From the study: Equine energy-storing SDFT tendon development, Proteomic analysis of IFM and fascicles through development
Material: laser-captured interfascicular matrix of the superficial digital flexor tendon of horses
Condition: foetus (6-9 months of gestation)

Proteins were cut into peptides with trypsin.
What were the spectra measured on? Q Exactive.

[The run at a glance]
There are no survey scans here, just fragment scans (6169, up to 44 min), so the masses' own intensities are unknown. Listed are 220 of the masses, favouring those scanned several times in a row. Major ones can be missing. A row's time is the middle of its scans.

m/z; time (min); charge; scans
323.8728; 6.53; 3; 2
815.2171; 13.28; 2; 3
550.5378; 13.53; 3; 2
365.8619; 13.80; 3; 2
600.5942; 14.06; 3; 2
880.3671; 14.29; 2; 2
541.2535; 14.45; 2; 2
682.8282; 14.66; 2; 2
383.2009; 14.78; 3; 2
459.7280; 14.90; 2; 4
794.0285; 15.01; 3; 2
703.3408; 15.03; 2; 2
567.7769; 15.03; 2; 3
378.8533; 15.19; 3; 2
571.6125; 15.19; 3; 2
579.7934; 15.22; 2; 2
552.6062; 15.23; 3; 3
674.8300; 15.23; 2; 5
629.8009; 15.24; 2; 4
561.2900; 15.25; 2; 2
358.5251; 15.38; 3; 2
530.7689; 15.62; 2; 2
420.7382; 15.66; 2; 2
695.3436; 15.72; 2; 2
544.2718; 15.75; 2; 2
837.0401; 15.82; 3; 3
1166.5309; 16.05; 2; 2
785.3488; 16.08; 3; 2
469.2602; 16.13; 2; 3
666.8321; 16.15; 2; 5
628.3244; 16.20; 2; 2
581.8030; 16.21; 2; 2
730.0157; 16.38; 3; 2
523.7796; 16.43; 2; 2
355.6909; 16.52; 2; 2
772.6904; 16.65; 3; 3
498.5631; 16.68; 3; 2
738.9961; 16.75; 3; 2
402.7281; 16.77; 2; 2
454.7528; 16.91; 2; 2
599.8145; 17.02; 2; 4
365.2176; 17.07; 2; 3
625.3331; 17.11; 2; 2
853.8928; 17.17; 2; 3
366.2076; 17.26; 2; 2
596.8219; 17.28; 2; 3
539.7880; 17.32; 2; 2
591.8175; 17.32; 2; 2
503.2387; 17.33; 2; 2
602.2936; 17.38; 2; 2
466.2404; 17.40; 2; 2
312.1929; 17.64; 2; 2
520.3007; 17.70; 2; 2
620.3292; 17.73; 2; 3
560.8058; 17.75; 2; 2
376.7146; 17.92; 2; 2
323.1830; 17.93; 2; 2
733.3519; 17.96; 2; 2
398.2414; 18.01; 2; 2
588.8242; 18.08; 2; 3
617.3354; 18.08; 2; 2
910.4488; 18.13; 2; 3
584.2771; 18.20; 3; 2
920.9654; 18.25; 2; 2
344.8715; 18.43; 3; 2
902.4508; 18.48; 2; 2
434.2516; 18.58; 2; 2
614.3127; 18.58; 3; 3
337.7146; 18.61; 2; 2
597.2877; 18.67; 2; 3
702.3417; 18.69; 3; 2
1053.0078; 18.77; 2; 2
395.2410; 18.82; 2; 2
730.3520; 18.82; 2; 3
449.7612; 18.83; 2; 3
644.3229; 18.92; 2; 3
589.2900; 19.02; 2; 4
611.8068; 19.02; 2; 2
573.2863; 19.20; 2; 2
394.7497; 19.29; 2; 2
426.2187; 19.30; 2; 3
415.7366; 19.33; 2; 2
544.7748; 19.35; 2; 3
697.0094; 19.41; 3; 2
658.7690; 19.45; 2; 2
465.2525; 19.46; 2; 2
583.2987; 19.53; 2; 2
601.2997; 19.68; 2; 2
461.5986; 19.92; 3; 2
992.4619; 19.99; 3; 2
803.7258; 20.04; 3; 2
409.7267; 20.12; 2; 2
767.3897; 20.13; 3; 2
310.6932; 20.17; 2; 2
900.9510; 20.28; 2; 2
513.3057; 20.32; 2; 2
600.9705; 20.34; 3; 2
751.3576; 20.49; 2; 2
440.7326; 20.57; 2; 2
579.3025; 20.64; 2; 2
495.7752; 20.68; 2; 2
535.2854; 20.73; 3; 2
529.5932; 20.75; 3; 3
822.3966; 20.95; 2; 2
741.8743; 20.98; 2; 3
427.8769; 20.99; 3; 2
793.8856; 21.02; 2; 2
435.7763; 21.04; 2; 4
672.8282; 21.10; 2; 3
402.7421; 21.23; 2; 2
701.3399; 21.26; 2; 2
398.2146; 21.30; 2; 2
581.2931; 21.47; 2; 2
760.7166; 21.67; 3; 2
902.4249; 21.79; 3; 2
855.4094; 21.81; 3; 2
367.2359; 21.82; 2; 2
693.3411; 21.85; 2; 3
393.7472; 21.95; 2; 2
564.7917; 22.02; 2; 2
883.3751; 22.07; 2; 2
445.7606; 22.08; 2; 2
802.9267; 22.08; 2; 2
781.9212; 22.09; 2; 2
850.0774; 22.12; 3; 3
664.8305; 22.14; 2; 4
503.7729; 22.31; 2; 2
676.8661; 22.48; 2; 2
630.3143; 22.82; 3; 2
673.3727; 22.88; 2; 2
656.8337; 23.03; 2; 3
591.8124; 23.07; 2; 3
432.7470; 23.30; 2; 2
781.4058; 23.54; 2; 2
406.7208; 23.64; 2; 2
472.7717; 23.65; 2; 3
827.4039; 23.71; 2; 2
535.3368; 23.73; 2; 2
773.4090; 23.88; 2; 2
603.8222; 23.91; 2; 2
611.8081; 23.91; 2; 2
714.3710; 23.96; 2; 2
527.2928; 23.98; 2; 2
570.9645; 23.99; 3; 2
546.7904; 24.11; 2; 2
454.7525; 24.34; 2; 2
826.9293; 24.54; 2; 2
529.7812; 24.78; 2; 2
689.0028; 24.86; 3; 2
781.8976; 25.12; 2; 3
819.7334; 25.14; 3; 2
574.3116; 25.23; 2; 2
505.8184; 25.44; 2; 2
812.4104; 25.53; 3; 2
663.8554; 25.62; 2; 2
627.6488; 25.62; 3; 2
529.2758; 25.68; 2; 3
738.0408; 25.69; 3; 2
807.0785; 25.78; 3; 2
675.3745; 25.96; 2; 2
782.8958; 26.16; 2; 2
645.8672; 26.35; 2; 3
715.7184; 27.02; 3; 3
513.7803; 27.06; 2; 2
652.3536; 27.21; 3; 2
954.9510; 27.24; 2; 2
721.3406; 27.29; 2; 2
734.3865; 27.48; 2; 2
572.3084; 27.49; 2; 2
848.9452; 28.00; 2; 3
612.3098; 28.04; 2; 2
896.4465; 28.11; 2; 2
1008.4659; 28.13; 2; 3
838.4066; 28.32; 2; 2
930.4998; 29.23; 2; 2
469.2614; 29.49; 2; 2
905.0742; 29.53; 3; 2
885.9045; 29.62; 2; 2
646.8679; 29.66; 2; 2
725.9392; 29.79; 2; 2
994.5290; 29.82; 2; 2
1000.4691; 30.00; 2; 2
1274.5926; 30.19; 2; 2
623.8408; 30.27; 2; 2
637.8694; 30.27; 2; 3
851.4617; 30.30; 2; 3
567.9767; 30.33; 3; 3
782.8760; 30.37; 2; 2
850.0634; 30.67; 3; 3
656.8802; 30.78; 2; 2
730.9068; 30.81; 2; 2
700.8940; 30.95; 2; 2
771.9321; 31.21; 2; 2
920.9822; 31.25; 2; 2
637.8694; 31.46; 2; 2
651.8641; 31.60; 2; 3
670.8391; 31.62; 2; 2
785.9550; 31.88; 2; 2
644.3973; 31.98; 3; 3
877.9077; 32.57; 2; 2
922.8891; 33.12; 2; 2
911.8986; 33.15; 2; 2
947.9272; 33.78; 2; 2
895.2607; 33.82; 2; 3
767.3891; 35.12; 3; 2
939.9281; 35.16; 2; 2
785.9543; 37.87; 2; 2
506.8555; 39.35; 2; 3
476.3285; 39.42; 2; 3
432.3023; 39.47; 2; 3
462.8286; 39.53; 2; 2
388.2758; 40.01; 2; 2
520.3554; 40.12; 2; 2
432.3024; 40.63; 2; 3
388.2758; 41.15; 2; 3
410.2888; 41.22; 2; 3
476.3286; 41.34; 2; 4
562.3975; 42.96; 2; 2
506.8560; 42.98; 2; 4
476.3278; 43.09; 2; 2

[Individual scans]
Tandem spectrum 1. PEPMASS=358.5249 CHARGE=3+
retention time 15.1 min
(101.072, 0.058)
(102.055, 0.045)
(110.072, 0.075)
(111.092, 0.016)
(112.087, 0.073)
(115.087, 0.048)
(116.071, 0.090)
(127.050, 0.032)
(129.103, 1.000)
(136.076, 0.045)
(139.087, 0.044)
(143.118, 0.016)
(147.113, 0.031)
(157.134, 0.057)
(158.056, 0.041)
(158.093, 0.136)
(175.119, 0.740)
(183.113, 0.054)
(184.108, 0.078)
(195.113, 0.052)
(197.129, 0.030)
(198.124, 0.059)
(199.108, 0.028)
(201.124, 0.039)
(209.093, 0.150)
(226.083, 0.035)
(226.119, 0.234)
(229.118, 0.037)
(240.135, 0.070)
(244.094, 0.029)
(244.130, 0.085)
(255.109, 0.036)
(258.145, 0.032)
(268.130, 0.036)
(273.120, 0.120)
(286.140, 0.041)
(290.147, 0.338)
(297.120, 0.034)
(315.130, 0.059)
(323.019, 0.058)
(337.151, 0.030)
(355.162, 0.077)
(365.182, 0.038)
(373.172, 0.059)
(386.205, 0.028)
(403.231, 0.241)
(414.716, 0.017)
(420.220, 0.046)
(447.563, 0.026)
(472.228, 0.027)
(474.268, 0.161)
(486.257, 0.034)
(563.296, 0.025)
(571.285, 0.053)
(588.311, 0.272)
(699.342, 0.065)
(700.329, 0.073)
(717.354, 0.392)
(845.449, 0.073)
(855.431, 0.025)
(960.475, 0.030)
Annotation:
175.119: y1 +R
290.147: y2 +D
403.231: y3 +I
474.268: y4 +A
588.311: y5 +N
717.354: y6 +E
845.449: y7 +K
960.475: y8 +D
229.118: b2 +LD
486.257: b4 +KE
158.093: y1-NH3
273.120: y2-NH3
386.205: y3-NH3
571.285: y5-NH3
699.342: y6-H2O
700.329: y6-NH3
414.716: y7-NH3(2+)
472.228: y8-NH3(2+)
201.124: a2
226.083: int. EN-H2O
240.135: int. KE-H2O
244.094: int. EN
244.130: int. DK
258.145: int. KE
297.120: int. ENA-H2O
315.130: int. ENA
355.162: int. DKE-H2O
373.172: int. DKE
102.055: Imm-E
112.087: Imm-R-NH3
Possible identities: {"LDKENAIDR": 0.50, "LDKENALDR": 0.50}

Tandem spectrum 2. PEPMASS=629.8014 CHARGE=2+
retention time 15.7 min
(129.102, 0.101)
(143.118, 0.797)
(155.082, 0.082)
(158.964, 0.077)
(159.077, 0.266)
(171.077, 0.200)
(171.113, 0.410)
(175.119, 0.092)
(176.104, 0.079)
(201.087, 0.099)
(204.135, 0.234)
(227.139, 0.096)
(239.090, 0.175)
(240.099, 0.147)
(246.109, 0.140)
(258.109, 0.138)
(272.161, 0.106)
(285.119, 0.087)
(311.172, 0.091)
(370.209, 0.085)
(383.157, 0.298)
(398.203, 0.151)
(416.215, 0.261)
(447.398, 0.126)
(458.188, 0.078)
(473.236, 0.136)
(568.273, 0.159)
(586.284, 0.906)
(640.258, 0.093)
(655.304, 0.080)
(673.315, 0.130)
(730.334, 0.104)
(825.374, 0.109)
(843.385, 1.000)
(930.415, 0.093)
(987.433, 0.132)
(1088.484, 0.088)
Annotation:
204.135: y2 +GK
473.236: y5 +GPD
730.334: y8 +GSP(+15.99)
930.415: y10 +SP(+15.99)
987.433: y11 +G
1088.484: y12 +T
171.113: b2 +GL
272.161: b3 +T
416.215: b5 +GS
586.284: b7 +P(+15.99)G
673.315: b8 +S
843.385: b10 +P(+15.99)G
129.102: y1-H2O
311.172: b4-H2O
398.203: b5-H2O
568.273: b7-H2O
655.304: b8-H2O
825.374: b10-H2O
143.118: a2
155.082: int. GP
159.077: int. TG
171.077: int. P(+15.99)G
201.087: int. SP(+15.99)
240.099: int. GSP(+15.99)-H2O
246.109: int. TGS
258.109: int. GSP(+15.99)
383.157: int. P(+15.99)GPD
Possible identities: {"GLTGSP(+15.99)GSP(+15.99)GPDGK": 0.70, "something unlisted": 0.30}

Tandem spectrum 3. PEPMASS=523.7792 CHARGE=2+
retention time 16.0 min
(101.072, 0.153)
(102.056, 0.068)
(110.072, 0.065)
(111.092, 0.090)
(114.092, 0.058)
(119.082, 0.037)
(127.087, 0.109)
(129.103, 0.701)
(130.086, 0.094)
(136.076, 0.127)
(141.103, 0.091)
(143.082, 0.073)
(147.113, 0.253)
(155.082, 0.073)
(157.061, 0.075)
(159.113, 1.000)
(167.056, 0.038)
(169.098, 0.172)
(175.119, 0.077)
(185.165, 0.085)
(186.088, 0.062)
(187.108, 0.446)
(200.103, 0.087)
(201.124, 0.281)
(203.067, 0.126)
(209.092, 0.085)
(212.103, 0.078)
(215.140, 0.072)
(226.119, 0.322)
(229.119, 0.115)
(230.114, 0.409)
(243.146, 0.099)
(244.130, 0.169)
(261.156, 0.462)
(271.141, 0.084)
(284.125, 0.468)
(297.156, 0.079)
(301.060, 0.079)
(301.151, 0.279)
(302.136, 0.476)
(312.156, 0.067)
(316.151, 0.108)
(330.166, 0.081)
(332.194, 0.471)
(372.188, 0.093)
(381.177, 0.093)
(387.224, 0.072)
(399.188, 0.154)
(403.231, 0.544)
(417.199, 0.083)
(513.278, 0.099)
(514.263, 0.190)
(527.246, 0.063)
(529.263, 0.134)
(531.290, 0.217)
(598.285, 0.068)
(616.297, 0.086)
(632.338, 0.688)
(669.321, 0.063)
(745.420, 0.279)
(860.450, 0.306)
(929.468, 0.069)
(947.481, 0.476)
Annotation:
147.113: y1 +K
261.156: y2 +N
332.194: y3 +A
403.231: y4 +A
531.290: y5 +Q
632.338: y6 +T
745.420: y7 +L
860.450: y8 +D
947.481: y9 +S
187.108: b2 +VS
302.136: b3 +D
129.103: y1-H2O
130.086: y1-NH3
243.146: y2-H2O
244.130: y2-NH3
514.263: y5-NH3
929.468: y9-H2O
169.098: b2-H2O
284.125: b3-H2O
159.113: a2
143.082: int. AA
186.088: int. AN
200.103: int. QA
201.124: int. DL-CO
203.067: int. SD
212.103: int. TQ-H2O
215.140: int. LT
229.119: int. DL
230.114: int. TQ
271.141: int. QAA
301.151: int. TQA
312.156: int. DLT-H2O
316.151: int. SDL
330.166: int. DLT
372.188: int. TQAA
417.199: int. SDLT
101.072: Imm-Q
Possible identities: {"VSDLTQAANK": 0.99}

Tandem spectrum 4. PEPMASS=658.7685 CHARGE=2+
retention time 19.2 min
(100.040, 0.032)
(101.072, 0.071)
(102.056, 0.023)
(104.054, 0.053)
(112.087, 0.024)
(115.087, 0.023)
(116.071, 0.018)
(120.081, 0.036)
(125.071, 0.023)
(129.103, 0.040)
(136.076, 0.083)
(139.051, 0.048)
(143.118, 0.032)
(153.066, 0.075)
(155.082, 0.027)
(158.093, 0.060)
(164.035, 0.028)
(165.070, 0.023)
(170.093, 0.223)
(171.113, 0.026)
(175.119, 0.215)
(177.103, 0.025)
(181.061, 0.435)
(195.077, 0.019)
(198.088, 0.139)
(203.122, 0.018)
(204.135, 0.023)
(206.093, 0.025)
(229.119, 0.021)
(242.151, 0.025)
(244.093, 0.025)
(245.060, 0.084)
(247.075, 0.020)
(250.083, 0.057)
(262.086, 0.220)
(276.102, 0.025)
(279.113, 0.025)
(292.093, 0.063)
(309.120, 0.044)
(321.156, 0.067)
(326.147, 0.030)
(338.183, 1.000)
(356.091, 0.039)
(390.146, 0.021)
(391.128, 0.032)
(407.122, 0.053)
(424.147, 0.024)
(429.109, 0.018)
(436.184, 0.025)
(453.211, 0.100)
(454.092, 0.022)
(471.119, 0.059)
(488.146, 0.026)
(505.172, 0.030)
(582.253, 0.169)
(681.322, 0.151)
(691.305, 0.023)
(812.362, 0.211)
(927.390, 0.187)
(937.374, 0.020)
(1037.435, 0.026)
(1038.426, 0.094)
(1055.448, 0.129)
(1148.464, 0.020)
Annotation:
175.119: y1 +R
338.183: y2 +Y
453.211: y3 +D
582.253: y4 +E
681.322: y5 +V
812.362: y6 +M
927.390: y7 +D
1055.448: y8 +Q
262.086: b2 +NM(+15.99)
390.146: b3 +Q
505.172: b4 +D
158.093: y1-NH3
321.156: y2-NH3
436.184: y3-NH3
1037.435: y8-H2O
1038.426: y8-NH3
198.088: b2-CH4SO
245.060: b2-NH3
326.147: b3-CH4SO
488.146: b4-NH3
229.119: int. VE
244.093: int. QD
247.075: int. DM
276.102: int. M(+15.99)Q
391.128: int. M(+15.99)QD
101.072: Imm-Q
102.056: Imm-E
104.054: Imm-M
112.087: Imm-R-NH3
136.076: Imm-Y
Possible identities: {"NM(+15.99)QDMVEDYR": 0.99}

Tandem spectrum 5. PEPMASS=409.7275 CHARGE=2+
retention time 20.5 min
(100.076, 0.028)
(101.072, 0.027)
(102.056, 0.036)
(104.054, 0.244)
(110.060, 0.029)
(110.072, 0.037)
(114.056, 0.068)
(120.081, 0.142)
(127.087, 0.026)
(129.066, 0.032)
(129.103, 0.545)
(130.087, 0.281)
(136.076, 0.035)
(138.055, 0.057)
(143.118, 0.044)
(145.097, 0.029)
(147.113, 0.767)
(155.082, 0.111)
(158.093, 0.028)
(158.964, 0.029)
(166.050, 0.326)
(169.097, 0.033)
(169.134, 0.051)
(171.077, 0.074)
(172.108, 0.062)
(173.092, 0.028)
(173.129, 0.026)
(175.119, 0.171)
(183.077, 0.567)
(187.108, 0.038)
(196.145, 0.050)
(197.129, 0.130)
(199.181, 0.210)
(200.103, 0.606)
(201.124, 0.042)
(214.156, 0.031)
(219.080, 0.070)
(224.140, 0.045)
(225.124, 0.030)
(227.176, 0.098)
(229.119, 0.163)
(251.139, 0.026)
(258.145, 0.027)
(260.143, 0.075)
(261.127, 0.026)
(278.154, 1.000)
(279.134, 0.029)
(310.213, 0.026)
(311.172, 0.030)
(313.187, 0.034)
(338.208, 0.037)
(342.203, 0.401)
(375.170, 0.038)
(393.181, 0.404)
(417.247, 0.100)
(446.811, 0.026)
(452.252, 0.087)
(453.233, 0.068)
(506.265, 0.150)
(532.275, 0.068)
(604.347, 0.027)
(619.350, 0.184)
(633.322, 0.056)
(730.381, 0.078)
Annotation:
147.113: y1 +K
278.154: y2 +M
393.181: y3 +D
506.265: y4 +I
619.350: y5 +L
200.103: b2 +AQ
313.187: b3 +L
129.103: y1-H2O
130.087: y1-NH3
260.143: y2-H2O
261.127: y2-NH3
375.170: y3-H2O
730.381: y6-NH3
183.077: b2-NH3
172.108: a2
199.181: int. LI-CO
201.124: int. ID-CO
227.176: int. LI
229.119: int. ID
342.203: int. LID
101.072: Imm-Q
104.054: Imm-M
Possible identities: {"AQLIDMK": 0.99}

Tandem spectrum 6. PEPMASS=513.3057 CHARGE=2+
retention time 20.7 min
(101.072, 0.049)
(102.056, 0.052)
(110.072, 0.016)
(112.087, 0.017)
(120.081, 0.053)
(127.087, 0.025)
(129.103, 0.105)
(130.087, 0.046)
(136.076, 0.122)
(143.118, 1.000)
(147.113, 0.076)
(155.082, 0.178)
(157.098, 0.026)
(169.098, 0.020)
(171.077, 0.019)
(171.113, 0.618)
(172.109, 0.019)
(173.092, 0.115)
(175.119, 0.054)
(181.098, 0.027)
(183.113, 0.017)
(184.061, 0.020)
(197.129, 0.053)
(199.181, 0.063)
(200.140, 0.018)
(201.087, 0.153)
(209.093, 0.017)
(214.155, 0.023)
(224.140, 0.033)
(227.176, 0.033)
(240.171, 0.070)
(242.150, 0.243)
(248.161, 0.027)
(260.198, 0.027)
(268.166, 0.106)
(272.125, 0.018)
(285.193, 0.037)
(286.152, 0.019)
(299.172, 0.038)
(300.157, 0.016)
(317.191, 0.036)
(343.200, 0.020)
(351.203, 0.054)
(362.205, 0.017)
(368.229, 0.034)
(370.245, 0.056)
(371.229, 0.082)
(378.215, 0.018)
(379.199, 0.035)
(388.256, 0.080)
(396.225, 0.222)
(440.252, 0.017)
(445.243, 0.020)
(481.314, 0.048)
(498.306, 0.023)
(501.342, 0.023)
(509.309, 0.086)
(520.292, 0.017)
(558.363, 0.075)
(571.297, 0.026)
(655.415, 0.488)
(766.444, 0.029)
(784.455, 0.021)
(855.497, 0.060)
Annotation:
147.113: y1 +K
260.198: y2 +L
388.256: y3 +Q
501.342: y4 +I
558.363: y5 +G
655.415: y6 +P
784.455: y7 +E
855.497: y8 +A
171.113: b2 +AV
242.150: b3 +A
129.103: y1-H2O
130.087: y1-NH3
370.245: y3-H2O
371.229: y3-NH3
766.444: y7-H2O
224.140: b3-H2O
143.118: a2
214.155: a3
127.087: int. PG-CO
155.082: int. PG
173.092: int. AE-CO
201.087: int. AE
268.166: int. PGI
299.172: int. GIQ
300.157: int. VAE
396.225: int. PGIQ
509.309: int. PGIQL
101.072: Imm-Q
102.056: Imm-E
Possible identities: {"AVAEPGIQLK": 0.99}

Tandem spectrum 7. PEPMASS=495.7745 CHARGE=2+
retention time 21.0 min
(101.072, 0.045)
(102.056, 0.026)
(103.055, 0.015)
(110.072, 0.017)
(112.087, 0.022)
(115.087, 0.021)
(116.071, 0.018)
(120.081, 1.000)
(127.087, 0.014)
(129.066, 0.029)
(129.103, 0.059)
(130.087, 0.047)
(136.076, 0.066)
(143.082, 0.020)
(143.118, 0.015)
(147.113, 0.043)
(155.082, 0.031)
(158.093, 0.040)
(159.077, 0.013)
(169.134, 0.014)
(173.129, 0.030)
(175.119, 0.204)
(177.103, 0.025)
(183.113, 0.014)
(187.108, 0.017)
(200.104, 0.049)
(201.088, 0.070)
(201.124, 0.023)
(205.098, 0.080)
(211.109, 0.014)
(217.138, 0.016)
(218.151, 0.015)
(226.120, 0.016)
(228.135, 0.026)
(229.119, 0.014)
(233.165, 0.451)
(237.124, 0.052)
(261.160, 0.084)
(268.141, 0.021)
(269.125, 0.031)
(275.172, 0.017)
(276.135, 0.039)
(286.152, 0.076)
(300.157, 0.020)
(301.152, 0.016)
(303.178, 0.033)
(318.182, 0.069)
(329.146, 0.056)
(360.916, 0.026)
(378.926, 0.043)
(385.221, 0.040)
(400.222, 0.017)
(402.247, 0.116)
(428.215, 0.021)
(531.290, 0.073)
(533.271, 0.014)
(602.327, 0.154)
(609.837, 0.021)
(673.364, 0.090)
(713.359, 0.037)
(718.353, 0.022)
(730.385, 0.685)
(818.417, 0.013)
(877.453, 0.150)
Annotation:
175.119: y1 +R
303.178: y2 +Q
402.247: y3 +V
531.290: y4 +E
602.327: y5 +A
673.364: y6 +A
730.385: y7 +G
877.453: y8 +F
261.160: b2 +LF
318.182: b3 +G
158.093: y1-NH3
286.152: y2-NH3
385.221: y3-NH3
713.359: y7-NH3
233.165: a2
115.087: int. AA-CO
129.066: int. GA
143.082: int. AA
177.103: int. FG-CO
200.104: int. GAA
201.088: int. AE
201.124: int. EV-CO
205.098: int. FG
211.109: int. EV-H2O
228.135: int. VQ
229.119: int. EV
276.135: int. FGA
300.157: int. AEV
329.146: int. GAAE
428.215: int. AEVQ
101.072: Imm-Q
102.056: Imm-E
112.087: Imm-R-NH3
120.081: Imm-F
Possible identities: {"LFGAAEVQR": 0.99}

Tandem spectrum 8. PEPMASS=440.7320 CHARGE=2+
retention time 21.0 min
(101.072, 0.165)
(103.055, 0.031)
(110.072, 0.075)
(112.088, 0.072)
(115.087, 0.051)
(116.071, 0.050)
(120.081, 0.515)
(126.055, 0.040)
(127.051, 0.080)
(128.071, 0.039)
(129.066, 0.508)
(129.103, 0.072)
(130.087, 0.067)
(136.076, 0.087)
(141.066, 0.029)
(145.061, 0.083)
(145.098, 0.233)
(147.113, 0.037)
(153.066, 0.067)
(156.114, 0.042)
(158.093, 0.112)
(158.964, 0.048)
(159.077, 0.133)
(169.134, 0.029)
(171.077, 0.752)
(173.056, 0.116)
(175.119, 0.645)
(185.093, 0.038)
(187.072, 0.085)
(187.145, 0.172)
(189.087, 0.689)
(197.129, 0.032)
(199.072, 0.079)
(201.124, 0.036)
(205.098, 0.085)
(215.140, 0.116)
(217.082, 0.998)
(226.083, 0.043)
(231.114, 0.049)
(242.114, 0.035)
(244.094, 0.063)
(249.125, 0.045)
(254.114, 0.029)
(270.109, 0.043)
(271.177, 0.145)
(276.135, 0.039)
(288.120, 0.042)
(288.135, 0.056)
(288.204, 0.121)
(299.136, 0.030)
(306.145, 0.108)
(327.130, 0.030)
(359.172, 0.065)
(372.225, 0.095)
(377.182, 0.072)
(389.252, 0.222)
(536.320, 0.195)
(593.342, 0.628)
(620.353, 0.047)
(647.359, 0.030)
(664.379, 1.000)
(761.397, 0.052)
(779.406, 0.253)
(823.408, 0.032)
Annotation:
175.119: y1 +R
288.204: y2 +L
389.252: y3 +T
536.320: y4 +F
593.342: y5 +G
664.379: y6 +A
779.406: y7 +D
217.082: b2 +TD
288.120: b3 +A
158.093: y1-NH3
271.177: y2-NH3
372.225: y3-NH3
647.359: y6-NH3
761.397: y7-H2O
199.072: b2-H2O
270.109: b3-H2O
327.130: b4-H2O
189.087: a2
101.072: int. AG-CO
129.066: int. AG
159.077: int. DA-CO
187.072: int. DA
187.145: int. TL-CO
197.129: int. TL-H2O
205.098: int. GF
215.140: int. TL
231.114: int. FT-H2O
244.094: int. DAG
249.125: int. FT
276.135: int. AGF
288.135: int. GFT-H2O
306.145: int. GFT
377.182: int. AGFT
112.088: Imm-R-NH3
120.081: Imm-F
Possible identities: {"TDAGFTLR": 0.99}

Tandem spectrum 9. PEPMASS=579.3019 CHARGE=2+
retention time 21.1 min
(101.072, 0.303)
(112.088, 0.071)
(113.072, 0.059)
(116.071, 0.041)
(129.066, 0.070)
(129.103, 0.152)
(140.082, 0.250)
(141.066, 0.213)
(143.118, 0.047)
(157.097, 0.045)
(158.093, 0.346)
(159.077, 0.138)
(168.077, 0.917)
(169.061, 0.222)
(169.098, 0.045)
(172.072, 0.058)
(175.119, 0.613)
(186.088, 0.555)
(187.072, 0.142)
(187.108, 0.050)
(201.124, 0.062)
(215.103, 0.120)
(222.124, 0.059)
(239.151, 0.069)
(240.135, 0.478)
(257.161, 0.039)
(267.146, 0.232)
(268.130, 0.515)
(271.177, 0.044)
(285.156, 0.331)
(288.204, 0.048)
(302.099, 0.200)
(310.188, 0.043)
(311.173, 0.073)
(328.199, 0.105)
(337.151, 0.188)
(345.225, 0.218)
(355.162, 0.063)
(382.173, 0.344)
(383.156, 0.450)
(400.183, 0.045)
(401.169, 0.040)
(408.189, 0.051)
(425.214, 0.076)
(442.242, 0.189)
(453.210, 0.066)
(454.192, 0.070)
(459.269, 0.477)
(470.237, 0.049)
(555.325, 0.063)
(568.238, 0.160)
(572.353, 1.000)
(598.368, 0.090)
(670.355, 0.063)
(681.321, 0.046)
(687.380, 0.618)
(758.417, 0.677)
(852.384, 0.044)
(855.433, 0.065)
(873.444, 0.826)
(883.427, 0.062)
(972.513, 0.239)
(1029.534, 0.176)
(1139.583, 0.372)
Annotation:
175.119: y1 +R
288.204: y2 +L
345.225: y3 +G
459.269: y4 +N
572.353: y5 +I
687.380: y6 +D
758.417: y7 +A
873.444: y8 +D
972.513: y9 +V
1029.534: y10 +G
186.088: b2 +QG
285.156: b3 +V
400.183: b4 +D
271.177: y2-NH3
328.199: y3-NH3
442.242: y4-NH3
555.325: y5-NH3
670.355: y6-NH3
855.433: y8-H2O
168.077: b2-H2O
169.061: b2-NH3
267.146: b3-H2O
268.130: b3-NH3
382.173: b4-H2O
383.156: b4-NH3
453.210: b5-H2O
454.192: b5-NH3
568.238: b6-H2O
681.321: b7-H2O
852.384: b9-H2O
101.072: a1
158.093: a2
257.161: a3
129.103: int. GV-CO
157.097: int. GV
159.077: int. DA-CO
172.072: int. NG
187.072: int. DA
187.108: int. VD-CO
215.103: int. VD
302.099: int. DAD
401.169: int. VDAD
112.088: Imm-R-NH3
Possible identities: {"QGVDADINGLR": 0.99}

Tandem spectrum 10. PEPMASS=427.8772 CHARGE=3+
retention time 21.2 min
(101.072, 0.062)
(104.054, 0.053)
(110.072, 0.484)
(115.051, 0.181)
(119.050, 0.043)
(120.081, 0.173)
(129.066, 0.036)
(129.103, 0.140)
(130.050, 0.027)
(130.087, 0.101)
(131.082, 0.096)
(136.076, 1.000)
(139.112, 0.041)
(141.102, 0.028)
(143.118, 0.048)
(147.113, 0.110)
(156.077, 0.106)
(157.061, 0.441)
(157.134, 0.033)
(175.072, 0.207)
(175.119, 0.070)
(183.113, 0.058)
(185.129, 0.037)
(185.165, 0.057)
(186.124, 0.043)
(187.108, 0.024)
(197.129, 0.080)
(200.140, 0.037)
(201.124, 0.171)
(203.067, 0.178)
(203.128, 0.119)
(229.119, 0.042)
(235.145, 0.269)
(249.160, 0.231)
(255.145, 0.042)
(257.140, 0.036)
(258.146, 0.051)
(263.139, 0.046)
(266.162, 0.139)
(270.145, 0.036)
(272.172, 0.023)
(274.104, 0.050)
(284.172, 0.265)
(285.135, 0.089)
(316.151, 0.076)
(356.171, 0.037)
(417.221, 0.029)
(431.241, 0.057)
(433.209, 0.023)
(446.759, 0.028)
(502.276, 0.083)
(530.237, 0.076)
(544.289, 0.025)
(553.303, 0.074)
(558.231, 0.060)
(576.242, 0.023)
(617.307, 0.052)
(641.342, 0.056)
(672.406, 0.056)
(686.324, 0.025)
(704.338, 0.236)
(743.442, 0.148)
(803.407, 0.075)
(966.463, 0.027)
Annotation:
147.113: y1 +K
284.172: y2 +H
431.241: y3 +F
502.276: y4 +A
617.307: y5 +D
704.338: y6 +S
803.407: y7 +V
966.463: y8 +Y
203.067: b2 +SD
316.151: b3 +L
129.103: y1-H2O
130.087: y1-NH3
266.162: y2-H2O
686.324: y6-H2O
175.072: a2
187.108: int. VS
201.124: int. DL-CO
229.119: int. DL
235.145: int. YV-CO
257.140: int. FH-CO
263.139: int. YV
274.104: int. SDA
285.135: int. FH
356.171: int. AFH
110.072: Imm-H
120.081: Imm-F
136.076: Imm-Y
Possible identities: {"SDLYVSDAFHK": 0.99}

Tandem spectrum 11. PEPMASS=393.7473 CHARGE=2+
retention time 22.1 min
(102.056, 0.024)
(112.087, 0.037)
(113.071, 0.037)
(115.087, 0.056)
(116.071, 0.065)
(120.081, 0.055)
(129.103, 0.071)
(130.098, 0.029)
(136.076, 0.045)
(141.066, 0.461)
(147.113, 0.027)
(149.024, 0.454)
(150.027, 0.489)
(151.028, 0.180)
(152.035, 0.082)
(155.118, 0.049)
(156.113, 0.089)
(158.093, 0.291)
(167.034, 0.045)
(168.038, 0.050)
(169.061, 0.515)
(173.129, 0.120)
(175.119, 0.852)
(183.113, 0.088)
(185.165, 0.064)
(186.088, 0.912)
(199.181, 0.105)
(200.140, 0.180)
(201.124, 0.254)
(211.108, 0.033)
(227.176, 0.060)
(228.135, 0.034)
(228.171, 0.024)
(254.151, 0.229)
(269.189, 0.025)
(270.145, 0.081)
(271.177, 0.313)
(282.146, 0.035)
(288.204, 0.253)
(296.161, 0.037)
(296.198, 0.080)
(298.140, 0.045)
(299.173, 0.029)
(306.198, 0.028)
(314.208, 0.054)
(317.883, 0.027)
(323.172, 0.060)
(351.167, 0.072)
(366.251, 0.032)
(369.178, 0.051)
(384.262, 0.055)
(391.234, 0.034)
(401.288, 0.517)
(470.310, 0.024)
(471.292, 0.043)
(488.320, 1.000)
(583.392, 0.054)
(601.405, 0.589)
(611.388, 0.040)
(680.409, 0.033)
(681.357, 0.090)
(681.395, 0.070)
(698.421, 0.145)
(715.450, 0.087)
Annotation:
175.119: y1 +R
288.204: y2 +L
401.288: y3 +L
488.320: y4 +S
601.405: y5 +L
715.450: y6 +N
186.088: b2 +AN
299.173: b3 +L
384.262: y3-NH3
470.310: y4-H2O
471.292: y4-NH3
583.392: y5-H2O
698.421: y6-NH3
169.061: b2-NH3
282.146: b3-NH3
369.178: b4-NH3
158.093: a2
271.177: a3
173.129: int. LS-CO
183.113: int. LS-H2O
199.181: int. LL-CO
200.140: int. NL-CO
201.124: int. LS
227.176: int. LL
228.135: int. NL
296.198: int. LSL-H2O
314.208: int. LSL
112.087: Imm-R-NH3
Possible identities: {"ANLSLLR": 0.99}

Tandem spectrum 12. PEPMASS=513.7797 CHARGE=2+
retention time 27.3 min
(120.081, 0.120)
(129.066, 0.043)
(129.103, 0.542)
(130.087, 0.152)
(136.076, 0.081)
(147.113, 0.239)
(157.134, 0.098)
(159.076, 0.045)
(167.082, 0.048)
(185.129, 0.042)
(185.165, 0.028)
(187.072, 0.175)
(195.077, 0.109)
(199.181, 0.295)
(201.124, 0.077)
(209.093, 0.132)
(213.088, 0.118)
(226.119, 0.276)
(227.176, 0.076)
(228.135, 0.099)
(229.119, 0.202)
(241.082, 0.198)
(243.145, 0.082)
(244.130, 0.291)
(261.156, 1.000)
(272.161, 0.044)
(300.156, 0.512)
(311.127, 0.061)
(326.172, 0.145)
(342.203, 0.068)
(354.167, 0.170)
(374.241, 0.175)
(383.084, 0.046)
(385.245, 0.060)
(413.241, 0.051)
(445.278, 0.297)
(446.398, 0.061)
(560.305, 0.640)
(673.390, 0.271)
Annotation:
147.113: y1 +K
261.156: y2 +N
374.241: y3 +I
445.278: y4 +A
560.305: y5 +D
673.390: y6 +I
241.082: b2 +(-17.03)-QE
354.167: b3 +I
129.103: y1-H2O
130.087: y1-NH3
243.145: y2-H2O
244.130: y2-NH3
213.088: a2
326.172: a3
157.134: int. AI-CO
159.076: int. DA-CO
185.129: int. AI
187.072: int. DA
199.181: int. II-CO
201.124: int. ID-CO
227.176: int. II
228.135: int. IN
229.119: int. ID
300.156: int. IDA
342.203: int. IID
413.241: int. IIDA
Possible identities: {"(-17.03)-QEIIDAINK": 0.99}

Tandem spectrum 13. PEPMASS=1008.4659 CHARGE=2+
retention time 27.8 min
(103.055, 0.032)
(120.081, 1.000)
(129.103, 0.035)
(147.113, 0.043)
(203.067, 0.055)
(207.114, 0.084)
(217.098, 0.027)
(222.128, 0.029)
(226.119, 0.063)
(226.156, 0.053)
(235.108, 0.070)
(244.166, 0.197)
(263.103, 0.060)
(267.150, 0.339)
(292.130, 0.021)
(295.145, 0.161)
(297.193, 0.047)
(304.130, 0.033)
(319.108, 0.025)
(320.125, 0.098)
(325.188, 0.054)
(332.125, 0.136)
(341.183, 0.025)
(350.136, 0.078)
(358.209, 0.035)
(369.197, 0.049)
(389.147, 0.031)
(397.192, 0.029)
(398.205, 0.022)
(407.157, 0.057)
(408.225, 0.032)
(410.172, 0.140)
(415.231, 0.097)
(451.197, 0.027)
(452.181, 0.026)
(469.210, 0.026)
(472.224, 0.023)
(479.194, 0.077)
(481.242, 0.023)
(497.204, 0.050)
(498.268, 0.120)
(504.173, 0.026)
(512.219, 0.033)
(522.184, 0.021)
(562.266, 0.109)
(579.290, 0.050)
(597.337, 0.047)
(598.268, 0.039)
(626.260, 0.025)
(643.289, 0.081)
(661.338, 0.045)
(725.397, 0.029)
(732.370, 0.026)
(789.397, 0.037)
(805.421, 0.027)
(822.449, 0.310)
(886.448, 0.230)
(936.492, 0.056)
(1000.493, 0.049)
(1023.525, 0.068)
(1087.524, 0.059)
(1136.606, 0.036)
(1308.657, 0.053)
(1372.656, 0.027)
Annotation:
147.113: y1 +K
244.166: y2 +P
358.209: y3 +N
415.231: y4 +G
562.266: y5 +M(+15.99)
661.338: y6 +V
732.370: y7 +A
789.397: y8 +G
886.448: y9 +P
1000.493: y10 +N
1087.524: y11 +S
1372.656: y14 +GDL
295.145: b2 +FF
410.172: b3 +D
497.204: b4 +S
129.103: y1-H2O
226.156: y2-H2O
341.183: y3-NH3
398.205: y4-NH3
498.268: y5-CH4SO
597.337: y6-CH4SO
725.397: y8-CH4SO
822.449: y9-CH4SO
936.492: y10-CH4SO
1023.525: y11-CH4SO
1136.606: y12-CH4SO
1308.657: y14-CH4SO
479.194: b4-H2O
626.260: b5-H2O
267.150: a2
469.210: a4
203.067: int. DS
207.114: int. SF-CO
217.098: int. SF-H2O
226.119: int. PGA
235.108: int. SF
263.103: int. FD
292.130: int. SFG
319.108: int. M(+15.99)GN
320.125: int. FGD
325.188: int. PGAV
332.125: int. FDS-H2O
350.136: int. FDS
407.157: int. DSFG
472.224: int. PGAVM(+15.99)
120.081: Imm-F
Possible identities: {"FFDSFGDLSNPGAVM(+15.99)GNPK": 0.99}

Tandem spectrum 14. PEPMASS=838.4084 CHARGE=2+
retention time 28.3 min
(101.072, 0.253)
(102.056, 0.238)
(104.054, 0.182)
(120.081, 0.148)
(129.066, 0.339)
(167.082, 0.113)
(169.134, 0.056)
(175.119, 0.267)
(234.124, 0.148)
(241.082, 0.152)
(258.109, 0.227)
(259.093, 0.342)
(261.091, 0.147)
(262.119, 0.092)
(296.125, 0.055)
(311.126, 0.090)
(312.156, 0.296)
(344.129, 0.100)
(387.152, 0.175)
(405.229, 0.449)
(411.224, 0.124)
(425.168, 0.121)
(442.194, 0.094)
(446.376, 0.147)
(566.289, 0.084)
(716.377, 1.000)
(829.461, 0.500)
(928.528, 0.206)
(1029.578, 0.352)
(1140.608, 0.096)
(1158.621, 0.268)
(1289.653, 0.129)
Annotation:
175.119: y1 +R
405.229: y3 +VM
716.377: y6 +PVD
829.461: y7 +I
928.528: y8 +V
1029.578: y9 +T
1158.621: y10 +E
1289.653: y11 +M
129.066: b2 +GA
258.109: b3 +E
387.152: b4 +E
1140.608: y10-H2O
101.072: a2
241.082: int. EE-H2O
259.093: int. EE
261.091: int. EM
312.156: int. PVD
411.224: int. PVDV
102.056: Imm-E
104.054: Imm-M
Possible identities: {"GAEEMETVIPVDVMR": 0.99}

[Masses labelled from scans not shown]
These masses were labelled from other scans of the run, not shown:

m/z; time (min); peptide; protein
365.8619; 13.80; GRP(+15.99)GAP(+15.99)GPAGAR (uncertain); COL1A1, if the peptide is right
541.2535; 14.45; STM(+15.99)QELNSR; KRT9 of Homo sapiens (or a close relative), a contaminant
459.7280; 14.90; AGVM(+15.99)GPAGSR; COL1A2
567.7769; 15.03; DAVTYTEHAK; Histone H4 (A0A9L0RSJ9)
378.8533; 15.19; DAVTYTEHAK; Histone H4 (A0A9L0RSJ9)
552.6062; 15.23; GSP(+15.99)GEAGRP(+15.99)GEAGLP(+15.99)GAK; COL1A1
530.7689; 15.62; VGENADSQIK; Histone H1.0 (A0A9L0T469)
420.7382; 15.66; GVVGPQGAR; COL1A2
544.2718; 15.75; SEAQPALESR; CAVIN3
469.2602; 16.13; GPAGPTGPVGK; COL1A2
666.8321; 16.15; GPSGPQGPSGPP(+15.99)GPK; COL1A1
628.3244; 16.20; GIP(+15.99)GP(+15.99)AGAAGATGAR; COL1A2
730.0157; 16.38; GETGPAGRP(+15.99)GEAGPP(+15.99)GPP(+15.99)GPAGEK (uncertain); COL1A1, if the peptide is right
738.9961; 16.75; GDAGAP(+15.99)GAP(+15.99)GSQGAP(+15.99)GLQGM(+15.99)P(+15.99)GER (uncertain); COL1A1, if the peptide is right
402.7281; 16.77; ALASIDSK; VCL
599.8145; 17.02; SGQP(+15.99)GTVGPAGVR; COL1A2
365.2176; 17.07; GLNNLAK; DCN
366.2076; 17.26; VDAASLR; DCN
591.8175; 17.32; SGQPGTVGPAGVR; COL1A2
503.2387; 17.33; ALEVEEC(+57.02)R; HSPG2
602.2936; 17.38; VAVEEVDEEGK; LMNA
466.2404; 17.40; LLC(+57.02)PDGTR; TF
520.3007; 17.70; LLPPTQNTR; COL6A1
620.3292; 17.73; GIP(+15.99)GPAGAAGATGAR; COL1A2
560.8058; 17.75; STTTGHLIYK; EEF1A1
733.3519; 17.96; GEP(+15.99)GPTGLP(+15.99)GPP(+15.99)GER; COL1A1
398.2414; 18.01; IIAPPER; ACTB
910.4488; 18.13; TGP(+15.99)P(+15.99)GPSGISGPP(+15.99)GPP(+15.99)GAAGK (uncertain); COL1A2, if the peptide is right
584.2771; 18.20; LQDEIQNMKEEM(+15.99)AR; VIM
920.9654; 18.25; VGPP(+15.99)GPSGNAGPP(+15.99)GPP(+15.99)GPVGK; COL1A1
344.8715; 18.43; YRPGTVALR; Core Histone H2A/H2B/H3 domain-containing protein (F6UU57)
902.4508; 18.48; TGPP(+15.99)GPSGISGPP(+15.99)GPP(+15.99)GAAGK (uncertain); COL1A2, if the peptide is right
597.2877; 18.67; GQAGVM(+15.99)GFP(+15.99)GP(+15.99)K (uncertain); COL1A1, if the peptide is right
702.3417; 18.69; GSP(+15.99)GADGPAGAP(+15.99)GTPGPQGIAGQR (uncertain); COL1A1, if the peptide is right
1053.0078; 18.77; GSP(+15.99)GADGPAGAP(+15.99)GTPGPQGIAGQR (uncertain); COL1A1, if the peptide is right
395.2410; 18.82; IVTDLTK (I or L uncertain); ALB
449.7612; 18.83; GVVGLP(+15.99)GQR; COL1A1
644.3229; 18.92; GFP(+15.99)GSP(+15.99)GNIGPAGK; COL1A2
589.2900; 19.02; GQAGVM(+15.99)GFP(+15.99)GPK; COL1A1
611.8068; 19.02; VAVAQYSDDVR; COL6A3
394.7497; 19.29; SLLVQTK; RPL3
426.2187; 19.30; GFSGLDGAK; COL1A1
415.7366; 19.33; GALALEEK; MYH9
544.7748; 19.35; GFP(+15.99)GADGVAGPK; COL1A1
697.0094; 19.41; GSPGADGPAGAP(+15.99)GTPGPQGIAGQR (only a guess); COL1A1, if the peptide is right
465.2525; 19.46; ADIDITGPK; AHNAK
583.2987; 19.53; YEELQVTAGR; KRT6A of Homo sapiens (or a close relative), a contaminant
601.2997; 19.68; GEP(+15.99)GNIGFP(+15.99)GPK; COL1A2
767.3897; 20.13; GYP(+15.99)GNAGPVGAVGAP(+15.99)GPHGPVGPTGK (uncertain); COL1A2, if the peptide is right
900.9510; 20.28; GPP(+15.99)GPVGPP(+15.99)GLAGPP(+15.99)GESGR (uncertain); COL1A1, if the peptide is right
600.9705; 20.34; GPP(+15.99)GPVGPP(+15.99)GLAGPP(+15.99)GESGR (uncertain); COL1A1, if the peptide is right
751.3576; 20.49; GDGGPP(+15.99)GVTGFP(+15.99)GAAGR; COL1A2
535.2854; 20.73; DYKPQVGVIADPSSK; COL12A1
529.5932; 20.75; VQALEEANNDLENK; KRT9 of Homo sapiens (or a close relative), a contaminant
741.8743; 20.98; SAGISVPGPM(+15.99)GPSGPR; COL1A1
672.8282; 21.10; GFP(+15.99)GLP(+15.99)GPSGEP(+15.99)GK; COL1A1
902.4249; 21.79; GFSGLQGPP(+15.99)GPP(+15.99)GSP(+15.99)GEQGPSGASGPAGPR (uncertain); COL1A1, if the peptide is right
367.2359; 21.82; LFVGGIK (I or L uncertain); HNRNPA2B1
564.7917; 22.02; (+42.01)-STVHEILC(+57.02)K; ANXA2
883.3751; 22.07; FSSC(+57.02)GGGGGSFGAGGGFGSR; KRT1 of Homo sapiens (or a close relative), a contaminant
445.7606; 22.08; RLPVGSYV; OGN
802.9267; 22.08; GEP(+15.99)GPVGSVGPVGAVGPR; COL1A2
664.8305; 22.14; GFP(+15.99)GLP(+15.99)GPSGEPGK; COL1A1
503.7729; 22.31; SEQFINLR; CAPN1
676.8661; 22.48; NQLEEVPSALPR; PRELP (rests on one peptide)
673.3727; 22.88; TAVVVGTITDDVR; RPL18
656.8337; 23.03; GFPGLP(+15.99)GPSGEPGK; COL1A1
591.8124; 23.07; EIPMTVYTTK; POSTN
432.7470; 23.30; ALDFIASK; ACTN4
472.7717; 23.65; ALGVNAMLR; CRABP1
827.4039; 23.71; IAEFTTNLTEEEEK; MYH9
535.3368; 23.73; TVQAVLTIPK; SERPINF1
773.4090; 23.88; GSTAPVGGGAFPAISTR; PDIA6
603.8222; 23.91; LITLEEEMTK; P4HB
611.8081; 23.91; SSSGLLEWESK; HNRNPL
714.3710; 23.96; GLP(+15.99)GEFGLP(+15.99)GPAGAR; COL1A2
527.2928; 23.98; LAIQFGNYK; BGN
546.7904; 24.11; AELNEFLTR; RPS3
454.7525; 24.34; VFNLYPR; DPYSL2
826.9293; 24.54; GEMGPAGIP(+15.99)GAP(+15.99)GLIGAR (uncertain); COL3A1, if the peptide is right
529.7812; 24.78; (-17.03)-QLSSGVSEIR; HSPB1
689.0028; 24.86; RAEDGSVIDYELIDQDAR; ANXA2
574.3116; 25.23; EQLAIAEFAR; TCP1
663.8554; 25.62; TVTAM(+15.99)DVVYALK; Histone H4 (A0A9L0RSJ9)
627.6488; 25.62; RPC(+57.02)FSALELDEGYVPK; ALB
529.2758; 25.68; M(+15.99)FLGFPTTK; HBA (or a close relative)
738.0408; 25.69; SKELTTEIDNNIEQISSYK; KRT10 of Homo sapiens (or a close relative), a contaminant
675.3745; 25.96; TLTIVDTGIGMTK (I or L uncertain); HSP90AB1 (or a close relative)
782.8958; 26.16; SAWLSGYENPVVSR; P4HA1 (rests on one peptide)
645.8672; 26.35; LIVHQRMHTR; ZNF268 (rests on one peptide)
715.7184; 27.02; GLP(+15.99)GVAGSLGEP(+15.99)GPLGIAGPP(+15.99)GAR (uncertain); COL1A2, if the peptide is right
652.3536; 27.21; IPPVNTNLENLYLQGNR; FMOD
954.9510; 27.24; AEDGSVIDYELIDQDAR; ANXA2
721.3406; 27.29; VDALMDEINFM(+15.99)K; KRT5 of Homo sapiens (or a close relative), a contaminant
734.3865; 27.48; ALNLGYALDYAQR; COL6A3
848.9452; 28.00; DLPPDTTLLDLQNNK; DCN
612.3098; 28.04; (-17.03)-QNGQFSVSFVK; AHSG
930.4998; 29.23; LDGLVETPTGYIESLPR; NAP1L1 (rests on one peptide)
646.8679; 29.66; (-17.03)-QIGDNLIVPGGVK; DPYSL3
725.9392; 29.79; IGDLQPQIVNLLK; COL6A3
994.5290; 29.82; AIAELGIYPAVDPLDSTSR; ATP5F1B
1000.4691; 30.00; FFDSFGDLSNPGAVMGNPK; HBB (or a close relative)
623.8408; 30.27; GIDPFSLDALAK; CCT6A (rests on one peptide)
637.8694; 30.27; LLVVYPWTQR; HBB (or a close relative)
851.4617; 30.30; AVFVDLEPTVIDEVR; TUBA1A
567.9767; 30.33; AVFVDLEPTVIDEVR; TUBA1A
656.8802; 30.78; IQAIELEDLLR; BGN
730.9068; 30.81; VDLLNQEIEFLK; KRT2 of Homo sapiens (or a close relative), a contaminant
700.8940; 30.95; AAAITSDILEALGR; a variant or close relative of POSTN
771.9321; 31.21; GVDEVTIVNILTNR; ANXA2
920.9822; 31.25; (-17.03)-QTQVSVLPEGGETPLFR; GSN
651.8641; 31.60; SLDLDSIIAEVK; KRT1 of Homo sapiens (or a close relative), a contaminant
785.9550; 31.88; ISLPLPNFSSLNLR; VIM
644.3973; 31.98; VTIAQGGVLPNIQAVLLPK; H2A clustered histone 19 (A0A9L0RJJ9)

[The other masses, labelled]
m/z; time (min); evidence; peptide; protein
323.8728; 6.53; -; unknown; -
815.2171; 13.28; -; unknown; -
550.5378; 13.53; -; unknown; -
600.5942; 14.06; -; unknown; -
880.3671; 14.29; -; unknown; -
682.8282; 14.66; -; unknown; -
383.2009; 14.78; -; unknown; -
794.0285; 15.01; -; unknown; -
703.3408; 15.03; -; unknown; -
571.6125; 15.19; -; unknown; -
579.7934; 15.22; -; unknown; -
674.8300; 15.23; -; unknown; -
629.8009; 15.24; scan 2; GLTGSP(+15.99)GSP(+15.99)GPDGK (uncertain); COL1A1, if the peptide is right
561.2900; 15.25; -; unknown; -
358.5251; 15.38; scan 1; LDKENAIDR (I or L uncertain); TPM2
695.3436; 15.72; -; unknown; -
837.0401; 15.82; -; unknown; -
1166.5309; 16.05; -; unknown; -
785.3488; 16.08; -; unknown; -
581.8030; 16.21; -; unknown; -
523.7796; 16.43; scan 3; VSDLTQAANK; DES
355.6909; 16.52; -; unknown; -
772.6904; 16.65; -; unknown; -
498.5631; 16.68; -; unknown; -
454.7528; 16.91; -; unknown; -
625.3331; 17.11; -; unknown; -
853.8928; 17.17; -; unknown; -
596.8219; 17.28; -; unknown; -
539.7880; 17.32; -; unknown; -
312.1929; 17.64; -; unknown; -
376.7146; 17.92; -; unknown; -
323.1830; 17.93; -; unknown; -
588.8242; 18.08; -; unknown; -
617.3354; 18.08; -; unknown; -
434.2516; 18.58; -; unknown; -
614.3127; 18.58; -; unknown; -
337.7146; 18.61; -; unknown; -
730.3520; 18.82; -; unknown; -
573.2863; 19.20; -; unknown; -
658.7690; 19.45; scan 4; NM(+15.99)QDMVEDYR; KRT1 of Homo sapiens (or a close relative), a contaminant
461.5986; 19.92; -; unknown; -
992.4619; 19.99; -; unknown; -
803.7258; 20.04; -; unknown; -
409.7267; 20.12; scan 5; AQLIDMK; FGA
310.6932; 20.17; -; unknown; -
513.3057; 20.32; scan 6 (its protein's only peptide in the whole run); AVAEPGIQLK; COMP (rests on one peptide)
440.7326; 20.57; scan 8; TDAGFTLR; VCL
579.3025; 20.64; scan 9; QGVDADINGLR; KRT9 of Homo sapiens (or a close relative), a contaminant
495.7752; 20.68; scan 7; LFGAAEVQR; SPTAN1
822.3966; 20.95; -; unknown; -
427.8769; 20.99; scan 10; SDLYVSDAFHK; SERPINC1
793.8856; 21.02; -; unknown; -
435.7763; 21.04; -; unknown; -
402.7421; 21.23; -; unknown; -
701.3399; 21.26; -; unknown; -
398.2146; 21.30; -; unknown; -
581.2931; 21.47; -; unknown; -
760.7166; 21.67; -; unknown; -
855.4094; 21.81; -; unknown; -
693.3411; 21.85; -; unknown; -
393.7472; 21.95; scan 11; ANLSLLR; SFPQ
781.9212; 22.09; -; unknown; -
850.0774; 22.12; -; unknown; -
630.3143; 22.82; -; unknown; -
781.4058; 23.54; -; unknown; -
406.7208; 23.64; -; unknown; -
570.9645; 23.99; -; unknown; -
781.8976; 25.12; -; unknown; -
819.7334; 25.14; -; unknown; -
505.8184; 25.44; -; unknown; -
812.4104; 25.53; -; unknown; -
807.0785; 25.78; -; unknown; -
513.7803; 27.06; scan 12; (-17.03)-QEIIDAINK; COL6A3
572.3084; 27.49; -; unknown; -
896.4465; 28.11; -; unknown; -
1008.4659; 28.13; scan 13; FFDSFGDLSNPGAVM(+15.99)GNPK; HBB (or a close relative)
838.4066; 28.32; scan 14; GAEEMETVIPVDVMR; PARK7
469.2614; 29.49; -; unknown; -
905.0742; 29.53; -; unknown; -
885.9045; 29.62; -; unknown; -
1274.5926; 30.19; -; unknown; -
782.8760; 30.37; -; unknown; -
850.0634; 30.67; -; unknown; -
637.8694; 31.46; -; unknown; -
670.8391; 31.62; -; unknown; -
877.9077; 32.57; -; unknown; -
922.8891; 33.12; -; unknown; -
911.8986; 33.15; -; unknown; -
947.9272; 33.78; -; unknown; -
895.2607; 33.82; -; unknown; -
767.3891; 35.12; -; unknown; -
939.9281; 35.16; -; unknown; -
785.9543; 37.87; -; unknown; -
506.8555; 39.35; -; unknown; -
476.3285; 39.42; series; probably a PEG-type polymer or detergent, in a series 44.026 Da apart in neutral mass; -
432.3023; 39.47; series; probably a PEG-type polymer or detergent, in a series 44.026 Da apart in neutral mass; -
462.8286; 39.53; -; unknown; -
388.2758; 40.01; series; probably a PEG-type polymer or detergent, in a series 44.026 Da apart in neutral mass; -
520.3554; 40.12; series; probably a PEG-type polymer or detergent, in a series 44.026 Da apart in neutral mass; -
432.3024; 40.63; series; probably a PEG-type polymer or detergent, in a series 44.026 Da apart in neutral mass; -
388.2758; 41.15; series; probably a PEG-type polymer or detergent, in a series 44.026 Da apart in neutral mass; -
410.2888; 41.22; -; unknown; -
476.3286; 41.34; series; probably a PEG-type polymer or detergent, in a series 44.026 Da apart in neutral mass; -
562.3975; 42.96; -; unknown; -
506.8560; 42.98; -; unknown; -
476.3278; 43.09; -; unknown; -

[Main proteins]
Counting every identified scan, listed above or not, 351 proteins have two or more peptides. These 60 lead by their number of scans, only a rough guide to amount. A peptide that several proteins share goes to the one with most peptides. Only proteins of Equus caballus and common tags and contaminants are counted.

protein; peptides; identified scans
Collagen type I alpha 1 chain (COL1A1, A0A9L0RB71); 44; 137
Collagen type I alpha 2 chain (COL1A2, F6RTI8); 41; 84
Collagen alpha-3(VI) chain (COL6A3, A0A5F5PTP6); 60; 74
Myosin-9 (MYH9, F6X485); 55; 67
Vimentin (VIM, F7B5C4); 39; 67
AHNAK nucleoprotein (AHNAK, A0A3Q2HJF2); 62; 63
Actin, cytoplasmic 1 (ACTB, P60708); 26; 58
Collagen alpha-1(XII) chain (COL12A1, A0A3Q2HPX3); 52; 57
Collagen alpha-1(XIV) chain (COL14A1, A0A9L0RD15); 40; 56
Keratin, type II cytoskeletal 1 (KRT1, P04264, Homo sapiens), a common contaminant; 33; 53
Filamin A (FLNA, F7BH02); 49; 52
Albumin (ALB, P35747); 41; 48
Collagen type III alpha 1 chain (COL3A1, A0A9L0T3T3); 27; 43
Prelamin-A/C (LMNA, A0A9L0R6R8); 35; 40
Keratin, type I cytoskeletal 10 (KRT10, P13645, Homo sapiens), a common contaminant; 26; 39
Plectin (PLEC, A0A9L0RSR0); 35; 36
Fibrillin-1 (FBN1, F7CKI7); 32; 32
Annexin (ANXA2, A0A9L0RJG1); 21; 32
Keratin, type I cytoskeletal 9 (KRT9, P35527, Homo sapiens), a common contaminant; 19; 31
Keratin, type II cytoskeletal 2 epidermal (KRT2, P35908, Homo sapiens), a common contaminant; 25; 29
Basement membrane-specific heparan sulfate proteoglycan core protein (HSPG2, F7C0I7); 23; 26
Spectrin alpha chain, non-erythrocytic 1 (SPTAN1, F6UPM7); 24; 25
Tubulin beta chain (TUBB, A0A3Q2HLJ4); 15; 25
F-actin cross-linking protein (ACTN4, A0A3Q2I5S8); 23; 24
Serotransferrin (TF, P27425); 20; 23
Alpha-fetoprotein (AFP, P49066); 20; 23
Tubulin alpha chain (TUBA1A, A0A3Q2GY21); 13; 22
Spectrin beta chain (SPTBN1, F6UM00); 20; 21
Collagen alpha-2(VI) chain (COL6A2, A0A9L0T114); 20; 21
Moesin (MSN, A0A3Q2HM18); 18; 19
Annexin A1 (ANXA1, Q8HZM6); 17; 19
Periostin (POSTN, F6Y0G5); 17; 19
Collagen alpha-1(VI) chain (COL6A1, A0A3Q2KM06); 14; 19
Decorin (DCN, O46542); 11; 19
Hemoglobin subunit beta (HBB, P02062); 9; 19
Tropomyosin alpha-4 chain (TPM4, P02561); 17; 18
Keratin, type II cytoskeletal 6A (KRT6A, P02538, Homo sapiens), a common contaminant; 15; 18
Vinculin (VCL, A0A9L0RX02); 17; 17
Cytoskeleton associated protein 4 (CKAP4, F6VUR4); 17; 17
Protein disulfide-isomerase (P4HB, F7B821); 14; 16
Hemoglobin subunit alpha (HBA, P01958); 8; 16
Histone H2B (H2AC8, A0A9L0R2L2); 7; 15
Histone H4 (A0A9L0RSJ9); 7; 15
Talin 1 (TLN1, A0A9L0T6A2); 14; 14
Annexin (ANXA6, F6W787); 14; 14
Heat shock cognate 71 kDa protein (HSPA8, A2Q0Z1); 13; 14
phosphopyruvate hydratase (ENO1, A0A3Q2IEM4); 13; 14
Annexin (ANXA5, A0A3Q2I5B6); 13; 14
Gelsolin (GSN, Q28372); 12; 14
Myosin-10 (MYH10, A0A9L0SC87); 12; 14
Fibronectin (FN1, Q28377); 13; 13
Myosin-11 (MYH11, A0A9L0RC69); 13; 13
Clathrin heavy chain (CLTC, A0A3Q2GYQ4); 12; 13
Endoplasmic reticulum chaperone BIP (HSPA5, F6YG82); 12; 13
Laminin subunit gamma-1 (LAMC1, F7CV04); 11; 13
Galectin (A0A9L0RP68); 8; 13
Keratin, type I cytoskeletal 16 (KRT16, P08779, Homo sapiens), a common contaminant; 12; 12
Protein disulfide-isomerase (PDIA3, A0A9L0SBW6); 12; 12
Heat shock protein HSP 90-beta (HSP90AB1, Q9GKX8); 11; 12
Unconventional myosin-Ic (MYO1C, A0A9L0TIM7); 10; 12